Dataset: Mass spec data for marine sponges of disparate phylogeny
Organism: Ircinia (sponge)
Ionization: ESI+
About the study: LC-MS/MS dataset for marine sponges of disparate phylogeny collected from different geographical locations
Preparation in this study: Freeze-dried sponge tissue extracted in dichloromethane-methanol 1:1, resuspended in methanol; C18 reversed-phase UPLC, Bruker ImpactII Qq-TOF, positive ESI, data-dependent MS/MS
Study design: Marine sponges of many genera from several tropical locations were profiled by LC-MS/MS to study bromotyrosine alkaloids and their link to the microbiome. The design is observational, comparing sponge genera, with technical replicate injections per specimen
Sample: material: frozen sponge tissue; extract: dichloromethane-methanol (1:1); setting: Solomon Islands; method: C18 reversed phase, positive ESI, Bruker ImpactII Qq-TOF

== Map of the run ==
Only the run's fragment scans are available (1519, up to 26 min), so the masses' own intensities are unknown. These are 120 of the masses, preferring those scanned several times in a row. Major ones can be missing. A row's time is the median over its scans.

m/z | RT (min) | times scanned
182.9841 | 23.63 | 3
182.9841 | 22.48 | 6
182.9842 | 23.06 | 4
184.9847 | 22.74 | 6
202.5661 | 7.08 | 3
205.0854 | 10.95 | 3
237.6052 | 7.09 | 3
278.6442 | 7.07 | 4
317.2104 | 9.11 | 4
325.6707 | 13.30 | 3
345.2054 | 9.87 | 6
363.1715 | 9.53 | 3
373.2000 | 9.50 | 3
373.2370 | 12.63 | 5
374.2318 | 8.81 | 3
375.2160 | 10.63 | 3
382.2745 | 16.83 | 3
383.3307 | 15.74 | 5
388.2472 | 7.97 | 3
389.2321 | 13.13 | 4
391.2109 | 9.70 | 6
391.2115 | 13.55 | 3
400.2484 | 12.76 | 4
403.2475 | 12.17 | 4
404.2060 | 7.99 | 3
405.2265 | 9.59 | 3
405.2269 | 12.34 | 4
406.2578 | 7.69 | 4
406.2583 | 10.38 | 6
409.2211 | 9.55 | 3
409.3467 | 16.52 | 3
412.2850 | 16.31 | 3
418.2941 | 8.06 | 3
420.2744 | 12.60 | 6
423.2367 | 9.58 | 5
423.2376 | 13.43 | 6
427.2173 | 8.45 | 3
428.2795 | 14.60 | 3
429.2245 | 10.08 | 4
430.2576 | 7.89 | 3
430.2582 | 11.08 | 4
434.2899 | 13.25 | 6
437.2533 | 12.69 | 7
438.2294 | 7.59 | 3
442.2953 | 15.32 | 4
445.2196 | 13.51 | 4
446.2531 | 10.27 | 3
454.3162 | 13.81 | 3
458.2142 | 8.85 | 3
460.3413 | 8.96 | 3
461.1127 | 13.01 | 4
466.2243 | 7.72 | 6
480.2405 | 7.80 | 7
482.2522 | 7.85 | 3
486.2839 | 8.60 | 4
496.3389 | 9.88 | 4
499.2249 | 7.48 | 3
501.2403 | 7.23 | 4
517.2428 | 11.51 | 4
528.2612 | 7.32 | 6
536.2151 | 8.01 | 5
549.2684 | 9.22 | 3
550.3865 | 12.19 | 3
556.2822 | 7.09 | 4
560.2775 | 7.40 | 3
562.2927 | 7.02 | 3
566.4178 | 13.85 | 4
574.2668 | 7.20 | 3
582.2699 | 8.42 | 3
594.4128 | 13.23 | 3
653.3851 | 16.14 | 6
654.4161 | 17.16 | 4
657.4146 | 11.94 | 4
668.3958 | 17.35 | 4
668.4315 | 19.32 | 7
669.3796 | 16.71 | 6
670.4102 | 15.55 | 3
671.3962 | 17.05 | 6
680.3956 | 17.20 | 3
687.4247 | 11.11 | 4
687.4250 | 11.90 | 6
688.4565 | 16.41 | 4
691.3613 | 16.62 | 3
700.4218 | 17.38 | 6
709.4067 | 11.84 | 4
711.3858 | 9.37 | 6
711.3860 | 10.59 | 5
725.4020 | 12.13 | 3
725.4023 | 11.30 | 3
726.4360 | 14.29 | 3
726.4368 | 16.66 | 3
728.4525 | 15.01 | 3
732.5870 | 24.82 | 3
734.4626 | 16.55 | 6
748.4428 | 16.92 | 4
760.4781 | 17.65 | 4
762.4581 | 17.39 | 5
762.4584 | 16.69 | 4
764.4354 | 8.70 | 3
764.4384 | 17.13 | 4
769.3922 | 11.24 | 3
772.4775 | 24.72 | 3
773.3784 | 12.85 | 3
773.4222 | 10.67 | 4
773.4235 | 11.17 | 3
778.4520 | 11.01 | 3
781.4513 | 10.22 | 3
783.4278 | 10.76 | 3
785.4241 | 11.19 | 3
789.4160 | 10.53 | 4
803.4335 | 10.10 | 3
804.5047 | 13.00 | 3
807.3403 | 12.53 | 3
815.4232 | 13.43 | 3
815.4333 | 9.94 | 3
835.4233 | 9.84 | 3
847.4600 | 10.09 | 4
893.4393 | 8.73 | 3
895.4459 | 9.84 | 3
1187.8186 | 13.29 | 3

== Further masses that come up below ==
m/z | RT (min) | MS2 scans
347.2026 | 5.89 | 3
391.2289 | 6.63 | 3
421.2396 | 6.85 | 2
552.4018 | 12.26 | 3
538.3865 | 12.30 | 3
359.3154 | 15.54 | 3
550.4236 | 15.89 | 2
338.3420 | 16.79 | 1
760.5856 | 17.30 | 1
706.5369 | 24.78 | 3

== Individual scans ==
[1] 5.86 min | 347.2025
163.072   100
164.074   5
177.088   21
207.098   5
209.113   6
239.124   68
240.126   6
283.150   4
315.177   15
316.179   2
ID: [M+H]+ of C13H26N6O5; best candidate, uncertain: COCNc1nc(N(COC)COC)nc(N(COC)COC)n1. Likely class: Triazines.
Ranked candidates for C13H26N6O5 [M+H]+: 0.69 COCNc1nc(N(COC)COC)nc(N(COC)COC)n1; 0.31 not listed
Peak formulas, by exact mass: 207.098 = C7H15N2O5+; 209.113 = C7H17N2O5+; 315.177 = C12H23N6O4+

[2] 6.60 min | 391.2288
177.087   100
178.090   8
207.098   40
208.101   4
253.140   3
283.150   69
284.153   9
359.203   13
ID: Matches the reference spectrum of Hexa(methoxymethyl)melamine. Formula C15H30N6O6, ion [M+H]+, structure N(COC)(COC)c1nc(N(COC)COC)nc(N(COC)COC)n1. Class: Organic nitrogen compounds > Organonitrogen compounds.
Peak formulas, by exact mass: 253.140 = C9H21N2O6+; 359.203 = C14H27N6O5+

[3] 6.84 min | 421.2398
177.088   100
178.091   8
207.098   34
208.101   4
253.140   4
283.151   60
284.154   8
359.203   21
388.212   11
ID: Likely COCOCN(COC)c1nc(N(COC)COC)nc(N(COC)COC)n1 (C16H32N6O7, [M+H]+). Likely class: Organonitrogen compounds.
Ranked candidates for C16H32N6O7 [M+H]+: 0.75 COCOCN(COC)c1nc(N(COC)COC)nc(N(COC)COC)n1; 0.25 not listed
Peak formulas, by exact mass: 253.140 = C9H21N2O6+; 283.151 = C10H23N2O7+; 359.203 = C14H27N6O5+ (*CN(COC)c1nc(N(COC)COC)nc(N(COC)COC)n1)

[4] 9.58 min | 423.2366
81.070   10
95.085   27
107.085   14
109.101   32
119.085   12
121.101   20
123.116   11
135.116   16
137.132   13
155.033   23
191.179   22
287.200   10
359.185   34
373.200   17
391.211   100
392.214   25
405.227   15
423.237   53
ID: C23H35O7+; most likely C23H34O7 as [M+H]+. No structure assigned.
Peak formulas, by exact mass: 81.070 = C6H9+; 95.085 = C7H11+; 107.085 = C8H11+; 109.101 = C8H13+; 119.085 = C9H11+; 121.101 = C9H13+; 123.116 = C9H15+; 135.116 = C10H15+; 155.033 = C7H7O4+; 191.179 = C14H23+; 287.200 = C19H27O2+; 359.185 = C21H27O5+; 373.200 = C22H29O5+; 391.211 = C22H31O6+; 405.227 = C23H33O6+; 423.237 = C23H35O7+ precursor

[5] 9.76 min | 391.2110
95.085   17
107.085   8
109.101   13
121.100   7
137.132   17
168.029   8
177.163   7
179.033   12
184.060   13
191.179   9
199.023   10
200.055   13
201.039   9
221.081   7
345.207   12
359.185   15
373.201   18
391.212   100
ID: C22H31O6+; most likely C22H30O6 as [M+H]+. No structure assigned.
Peak formulas, by exact mass: 95.085 = C7H11+; 107.085 = C8H11+; 109.101 = C8H13+; 121.100 = C9H13+; 179.033 = C9H7O4+; 191.179 = C14H23+; 199.023 = C8H7O6+; 201.039 = C8H9O6+; 221.081 = C12H13O4+; 345.207 = C21H29O4+; 359.185 = C21H27O5+; 373.201 = C22H29O5+; 391.212 = C22H31O6+ precursor

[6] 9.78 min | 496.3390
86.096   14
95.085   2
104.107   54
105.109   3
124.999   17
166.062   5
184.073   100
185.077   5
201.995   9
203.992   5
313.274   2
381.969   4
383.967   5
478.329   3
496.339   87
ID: lysophosphatidylcholine; LPC 16:0; C24H50NO7P; [M+H]+.
Peak formulas, by exact mass: 86.096 = C5H12N+; 104.107 = C5H14NO+; 124.999 = C2H6O4P+; 166.062 = C5H13NO3P+; 184.073 = C5H15NO4P+; 496.339 = C24H51NO7P+ precursor

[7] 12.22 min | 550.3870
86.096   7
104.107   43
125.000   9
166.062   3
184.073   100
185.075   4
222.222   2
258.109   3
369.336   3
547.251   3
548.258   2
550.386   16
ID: Fragments are those of a lysophosphatidylcholine. Mass fits LPC 20:1, C28H56NO7P, as [M+H]+.
Peak formulas, by exact mass: 86.096 = C5H12N+; 104.107 = C5H14NO+; 125.000 = C2H6O4P+; 184.073 = C5H15NO4P+; 550.386 = C28H57NO7P+ precursor

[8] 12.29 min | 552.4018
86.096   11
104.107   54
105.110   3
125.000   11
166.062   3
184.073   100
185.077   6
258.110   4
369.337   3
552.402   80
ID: [M+H]+ of LPC 20:0, C28H58NO7P (rule-based lipid annotation).
Peak formulas, by exact mass: 86.096 = C5H12N+; 104.107 = C5H14NO+; 125.000 = C2H6O4P+; 184.073 = C5H15NO4P+; 552.402 = C28H59NO7P+ precursor

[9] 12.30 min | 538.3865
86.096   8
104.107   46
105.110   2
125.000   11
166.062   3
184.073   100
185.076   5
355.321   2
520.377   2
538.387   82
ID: lysophosphatidylcholine; LPC 19:0; C27H56NO7P; [M+H]+. Branching and the place of the chain on the backbone are not determined.
Peak formulas, by exact mass: 86.096 = C5H12N+; 104.107 = C5H14NO+; 125.000 = C2H6O4P+; 184.073 = C5H15NO4P+; 538.387 = C27H57NO7P+ precursor

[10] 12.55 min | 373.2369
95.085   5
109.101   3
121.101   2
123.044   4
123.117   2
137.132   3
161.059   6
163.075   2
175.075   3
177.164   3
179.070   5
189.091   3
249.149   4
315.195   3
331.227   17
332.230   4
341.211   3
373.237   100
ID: C23H33O4+; most likely C23H32O4 as [M+H]+. No structure assigned.
Peak formulas, by exact mass: 95.085 = C7H11+; 109.101 = C8H13+; 121.101 = C9H13+; 123.044 = C7H7O2+; 123.117 = C9H15+; 161.059 = C10H9O2+; 163.075 = C10H11O2+; 175.075 = C11H11O2+; 179.070 = C10H11O3+; 189.091 = C12H13O2+; 249.149 = C15H21O3+; 315.195 = C20H27O3+; 331.227 = C21H31O3+; 341.211 = C22H29O3+; 373.237 = C23H33O4+ precursor

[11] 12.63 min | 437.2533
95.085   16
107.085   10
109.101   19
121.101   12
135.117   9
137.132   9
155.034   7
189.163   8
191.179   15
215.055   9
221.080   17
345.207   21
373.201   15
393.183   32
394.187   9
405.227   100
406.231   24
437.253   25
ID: C24H37O7+; most likely C24H36O7 as [M+H]+. No structure assigned.
Peak formulas, by exact mass: 95.085 = C7H11+; 107.085 = C8H11+; 109.101 = C8H13+; 121.101 = C9H13+; 135.117 = C10H15+; 155.034 = C7H7O4+; 189.163 = C14H21+; 191.179 = C14H23+; 215.055 = C9H11O6+; 221.080 = C12H13O4+; 345.207 = C21H29O4+; 373.201 = C22H29O5+; 405.227 = C23H33O6+; 437.253 = C24H37O7+ precursor

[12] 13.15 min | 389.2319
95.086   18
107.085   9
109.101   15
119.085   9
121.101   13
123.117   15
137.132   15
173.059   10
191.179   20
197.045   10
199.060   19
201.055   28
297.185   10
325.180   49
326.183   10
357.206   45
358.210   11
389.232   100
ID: C23H33O5+; most likely C23H32O5 as [M+H]+. No structure assigned.
Peak formulas, by exact mass: 95.086 = C7H11+; 107.085 = C8H11+; 109.101 = C8H13+; 119.085 = C9H11+; 121.101 = C9H13+; 123.117 = C9H15+; 173.059 = C11H9O2+; 191.179 = C14H23+; 197.045 = C9H9O5+; 199.060 = C9H11O5+; 201.055 = C12H9O3+; 297.185 = C20H25O2+; 325.180 = C21H25O3+; 357.206 = C22H29O4+; 389.232 = C23H33O5+ precursor

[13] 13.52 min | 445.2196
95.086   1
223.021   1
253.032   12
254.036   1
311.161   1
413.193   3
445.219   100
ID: C23H34NaO7+; most likely C23H34O7 as [M+Na]+. No structure assigned.
Peak formulas, by exact mass: 95.086 = C7H11+; 223.021 = C8H8NaO6+; 311.161 = C18H24NaO3+; 413.193 = C22H30NaO6+; 445.219 = C23H34NaO7+ precursor

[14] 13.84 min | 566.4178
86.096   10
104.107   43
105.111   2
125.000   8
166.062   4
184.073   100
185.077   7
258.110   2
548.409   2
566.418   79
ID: Fragments are those of a lysophosphatidylcholine. Mass fits LPC 21:0, C29H60NO7P, as [M+H]+. Branching and the place of the chain on the backbone are not determined.
Peak formulas, by exact mass: 86.096 = C5H12N+; 104.107 = C5H14NO+; 125.000 = C2H6O4P+; 184.073 = C5H15NO4P+; 566.418 = C29H61NO7P+ precursor

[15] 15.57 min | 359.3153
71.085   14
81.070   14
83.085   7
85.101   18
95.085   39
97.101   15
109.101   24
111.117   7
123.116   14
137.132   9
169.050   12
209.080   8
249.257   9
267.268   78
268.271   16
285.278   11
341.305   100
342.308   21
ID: [M+H]+ of C21H42O4. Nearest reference: MG 18:0; the fit is partial. Compound class: monoacylglycerol.
Peak formulas, by exact mass: 71.085 = C5H11+; 81.070 = C6H9+; 83.085 = C6H11+; 85.101 = C6H13+; 95.085 = C7H11+; 97.101 = C7H13+; 109.101 = C8H13+; 111.117 = C8H15+; 123.116 = C9H15+; 249.257 = C18H33+; 267.268 = C18H35O+; 285.278 = C18H37O2+; 341.305 = C21H41O3+

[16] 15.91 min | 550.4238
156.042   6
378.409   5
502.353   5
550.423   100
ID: Tentatively the lipid LPE O-24:1 (C29H60NO6P, [M+H]+). This scan alone may not settle the call.
Peak formulas, by exact mass: 156.042 = C3H11NO4P+; 378.409 = C26H52N+; 550.423 = C29H61NO6P+ precursor

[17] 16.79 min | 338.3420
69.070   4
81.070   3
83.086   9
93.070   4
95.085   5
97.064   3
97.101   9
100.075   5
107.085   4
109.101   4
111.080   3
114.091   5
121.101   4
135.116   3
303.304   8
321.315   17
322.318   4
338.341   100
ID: Lipid FA 22:1 amide (C22H43NO, [M+H]+); chains and positions are not fixed.
Peak formulas, by exact mass: 69.070 = C5H9+; 81.070 = C6H9+; 83.086 = C6H11+; 93.070 = C7H9+; 95.085 = C7H11+; 97.064 = C6H9O+; 97.101 = C7H13+; 100.075 = C5H10NO+; 107.085 = C8H11+; 109.101 = C8H13+; 111.080 = C7H11O+; 114.091 = C6H12NO+; 121.101 = C9H13+; 135.116 = C10H15+; 303.304 = C22H39+; 321.315 = C22H41O+; 338.341 = C22H44NO+ precursor

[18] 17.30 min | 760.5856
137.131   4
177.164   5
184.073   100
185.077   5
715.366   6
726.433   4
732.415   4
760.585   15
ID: PC 34:1, C42H82NO8P, [M+H]+; phosphatidylcholine by its class-specific fragments. Only the total of carbons and double bonds is known.
Peak formulas, by exact mass: 184.073 = C5H15NO4P+; 760.585 = C42H83NO8P+ precursor

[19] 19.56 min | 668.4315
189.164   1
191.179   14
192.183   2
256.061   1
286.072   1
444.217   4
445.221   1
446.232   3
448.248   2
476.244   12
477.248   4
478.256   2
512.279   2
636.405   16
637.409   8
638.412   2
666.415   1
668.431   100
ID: C43H58NO5+; most likely C43H57NO5 as [M+H]+. No structure assigned. Likely class: Prenol lipids.
Peak formulas, by exact mass: 189.164 = C14H21+; 191.179 = C14H23+; 256.061 = C14H10NO4+; 286.072 = C15H12NO5+; 444.217 = C28H30NO4+; 446.232 = C28H32NO4+; 448.248 = C28H34NO4+; 476.244 = C29H34NO5+; 478.256 = C29H36NO5+; 512.279 = C33H38NO4+; 636.405 = C42H54NO4+; 668.431 = C43H58NO5+ precursor

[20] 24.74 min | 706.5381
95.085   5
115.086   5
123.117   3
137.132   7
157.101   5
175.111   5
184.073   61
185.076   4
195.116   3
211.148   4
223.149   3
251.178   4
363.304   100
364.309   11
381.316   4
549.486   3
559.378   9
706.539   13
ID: Lipid: PC 30:0 (C38H76NO8P, [M+H]+).
Peak formulas, by exact mass: 95.085 = C7H11+; 157.101 = C12H13+; 175.111 = C12H15O+; 184.073 = C5H15NO4P+; 381.316 = C27H41O+; 706.539 = C38H77NO8P+ precursor

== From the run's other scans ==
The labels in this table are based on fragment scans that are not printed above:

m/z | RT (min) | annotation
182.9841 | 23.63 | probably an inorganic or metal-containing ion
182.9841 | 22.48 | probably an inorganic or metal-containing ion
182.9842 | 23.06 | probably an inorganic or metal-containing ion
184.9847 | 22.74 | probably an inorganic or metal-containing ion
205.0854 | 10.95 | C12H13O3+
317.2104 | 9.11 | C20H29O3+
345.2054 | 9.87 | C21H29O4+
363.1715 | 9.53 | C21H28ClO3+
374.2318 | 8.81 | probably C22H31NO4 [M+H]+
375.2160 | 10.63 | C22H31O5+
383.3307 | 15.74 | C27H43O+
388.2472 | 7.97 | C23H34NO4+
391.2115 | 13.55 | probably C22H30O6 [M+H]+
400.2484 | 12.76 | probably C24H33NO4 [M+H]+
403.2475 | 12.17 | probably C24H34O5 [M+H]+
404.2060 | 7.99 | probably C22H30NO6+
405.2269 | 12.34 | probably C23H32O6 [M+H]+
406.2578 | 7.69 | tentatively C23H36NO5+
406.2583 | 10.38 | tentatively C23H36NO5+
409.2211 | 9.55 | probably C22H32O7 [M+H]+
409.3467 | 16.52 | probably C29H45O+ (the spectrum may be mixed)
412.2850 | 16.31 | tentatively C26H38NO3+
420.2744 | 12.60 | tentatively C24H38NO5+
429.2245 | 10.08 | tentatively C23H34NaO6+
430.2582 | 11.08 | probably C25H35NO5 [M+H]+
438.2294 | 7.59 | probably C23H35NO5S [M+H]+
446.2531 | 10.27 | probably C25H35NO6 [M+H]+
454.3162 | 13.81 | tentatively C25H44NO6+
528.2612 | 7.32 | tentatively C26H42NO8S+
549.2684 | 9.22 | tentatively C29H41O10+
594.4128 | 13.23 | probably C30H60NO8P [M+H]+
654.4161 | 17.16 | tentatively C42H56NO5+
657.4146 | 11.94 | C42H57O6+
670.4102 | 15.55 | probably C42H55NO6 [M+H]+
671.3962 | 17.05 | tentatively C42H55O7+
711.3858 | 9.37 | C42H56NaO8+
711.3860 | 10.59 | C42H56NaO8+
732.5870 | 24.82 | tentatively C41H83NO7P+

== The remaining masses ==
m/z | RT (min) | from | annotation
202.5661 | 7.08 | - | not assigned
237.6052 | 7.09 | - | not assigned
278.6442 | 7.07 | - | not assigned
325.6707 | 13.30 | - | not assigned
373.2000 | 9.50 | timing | probably [M+H-2H2O]+ of the molecule that gives 409.2211 (C22H32O7)
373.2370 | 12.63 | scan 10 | probably C23H32O4 [M+H]+
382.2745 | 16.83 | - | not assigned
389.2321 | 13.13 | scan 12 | probably C23H32O5 [M+H]+
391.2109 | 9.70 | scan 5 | probably C22H30O6 [M+H]+
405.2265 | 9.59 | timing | probably [M+H-H2O]+ of the molecule that gives 423.2367 (C23H34O7)
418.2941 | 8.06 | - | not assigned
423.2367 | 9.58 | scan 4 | probably C23H34O7 [M+H]+
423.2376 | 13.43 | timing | probably [M+H]+ of the molecule that gives 445.2196 (C23H34O7)
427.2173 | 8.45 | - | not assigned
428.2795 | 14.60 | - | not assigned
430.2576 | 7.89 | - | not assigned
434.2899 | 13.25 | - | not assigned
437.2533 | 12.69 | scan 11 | probably C24H36O7 [M+H]+
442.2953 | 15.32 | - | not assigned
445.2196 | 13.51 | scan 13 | probably C23H34O7 [M+Na]+
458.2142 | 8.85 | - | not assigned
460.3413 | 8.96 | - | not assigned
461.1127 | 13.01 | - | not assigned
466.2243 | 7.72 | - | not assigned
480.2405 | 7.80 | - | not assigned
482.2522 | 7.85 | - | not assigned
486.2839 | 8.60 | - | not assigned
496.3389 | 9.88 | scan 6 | LPC 16:0, C24H50NO7P [M+H]+
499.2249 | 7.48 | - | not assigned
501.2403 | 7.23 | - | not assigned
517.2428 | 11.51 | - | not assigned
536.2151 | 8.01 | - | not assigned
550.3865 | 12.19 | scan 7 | LPC 20:1, C28H56NO7P [M+H]+
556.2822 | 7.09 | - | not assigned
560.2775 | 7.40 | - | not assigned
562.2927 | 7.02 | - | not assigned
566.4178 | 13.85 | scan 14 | LPC 21:0, C29H60NO7P [M+H]+
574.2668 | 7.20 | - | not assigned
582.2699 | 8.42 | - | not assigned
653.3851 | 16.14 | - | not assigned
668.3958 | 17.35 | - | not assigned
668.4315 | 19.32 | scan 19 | probably C43H57NO5 [M+H]+
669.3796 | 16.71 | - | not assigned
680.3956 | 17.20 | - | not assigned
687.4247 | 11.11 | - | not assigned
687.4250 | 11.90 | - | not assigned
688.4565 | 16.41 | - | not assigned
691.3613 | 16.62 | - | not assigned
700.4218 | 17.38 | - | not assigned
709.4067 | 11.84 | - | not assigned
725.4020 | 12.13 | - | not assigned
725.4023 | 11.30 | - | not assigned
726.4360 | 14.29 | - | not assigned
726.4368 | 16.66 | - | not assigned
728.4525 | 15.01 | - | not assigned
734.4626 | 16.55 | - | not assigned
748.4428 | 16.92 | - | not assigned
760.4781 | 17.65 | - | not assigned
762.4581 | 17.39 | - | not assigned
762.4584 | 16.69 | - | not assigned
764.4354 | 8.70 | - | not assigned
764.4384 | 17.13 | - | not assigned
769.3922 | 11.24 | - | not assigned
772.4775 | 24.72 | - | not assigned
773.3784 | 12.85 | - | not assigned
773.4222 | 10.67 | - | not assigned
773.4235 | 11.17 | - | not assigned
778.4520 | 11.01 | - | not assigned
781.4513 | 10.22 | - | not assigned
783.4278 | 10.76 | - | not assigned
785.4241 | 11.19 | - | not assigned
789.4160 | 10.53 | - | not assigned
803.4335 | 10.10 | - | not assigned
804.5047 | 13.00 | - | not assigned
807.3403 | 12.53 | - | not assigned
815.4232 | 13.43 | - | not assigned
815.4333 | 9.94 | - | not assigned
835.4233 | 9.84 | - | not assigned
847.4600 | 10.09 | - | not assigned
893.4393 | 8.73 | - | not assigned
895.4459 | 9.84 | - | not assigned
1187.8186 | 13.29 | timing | probably [2M+H]+ of the molecule that gives 594.4128 (C30H60NO8P)
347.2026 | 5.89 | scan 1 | tentatively COCNc1nc(N(COC)COC)nc(N(COC)COC)n1, C13H26N6O5 [M+H]+, usually a lab contaminant
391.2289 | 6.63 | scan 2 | putatively Hexa(methoxymethyl)melamine, C15H30N6O6 [M+H]+, usually a lab contaminant
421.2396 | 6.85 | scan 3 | likely COCOCN(COC)c1nc(N(COC)COC)nc(N(COC)COC)n1, C16H32N6O7 [M+H]+, usually a lab contaminant
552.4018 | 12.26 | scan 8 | LPC 20:0, C28H58NO7P [M+H]+
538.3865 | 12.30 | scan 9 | LPC 19:0, C27H56NO7P [M+H]+
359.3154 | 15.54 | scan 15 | tentatively MG 18:0 or an isomer, C21H42O4 [M+H]+
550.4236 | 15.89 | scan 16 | tentatively LPE O-24:1, C29H60NO6P [M+H]+
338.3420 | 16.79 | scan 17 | FA 22:1 amide, C22H43NO [M+H]+, usually a lab contaminant
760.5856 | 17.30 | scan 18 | PC 34:1, C42H82NO8P [M+H]+
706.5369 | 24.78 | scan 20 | PC 30:0, C38H76NO8P [M+H]+

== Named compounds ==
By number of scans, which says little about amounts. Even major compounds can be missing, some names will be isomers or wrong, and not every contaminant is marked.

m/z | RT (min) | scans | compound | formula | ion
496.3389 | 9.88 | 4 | LPC 16:0 | C24H50NO7P | [M+H]+
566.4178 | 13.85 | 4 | LPC 21:0 | C29H60NO7P | [M+H]+
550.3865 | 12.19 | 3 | LPC 20:1 | C28H56NO7P | [M+H]+
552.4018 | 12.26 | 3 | LPC 20:0 | C28H58NO7P | [M+H]+
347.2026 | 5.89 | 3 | tentatively COCNc1nc(N(COC)COC)nc(N(COC)COC)n1, usually a lab contaminant | C13H26N6O5 | [M+H]+
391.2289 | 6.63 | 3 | putatively Hexa(methoxymethyl)melamine, usually a lab contaminant | C15H30N6O6 | [M+H]+
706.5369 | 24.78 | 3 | PC 30:0 | C38H76NO8P | [M+H]+
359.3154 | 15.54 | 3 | tentatively MG 18:0 or an isomer | C21H42O4 | [M+H]+
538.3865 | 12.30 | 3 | LPC 19:0 | C27H56NO7P | [M+H]+
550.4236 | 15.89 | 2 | tentatively LPE O-24:1 | C29H60NO6P | [M+H]+
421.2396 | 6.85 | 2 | likely COCOCN(COC)c1nc(N(COC)COC)nc(N(COC)COC)n1, usually a lab contaminant | C16H32N6O7 | [M+H]+
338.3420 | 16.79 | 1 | FA 22:1 amide, usually a lab contaminant | C22H43NO | [M+H]+
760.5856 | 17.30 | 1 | PC 34:1 | C42H82NO8P | [M+H]+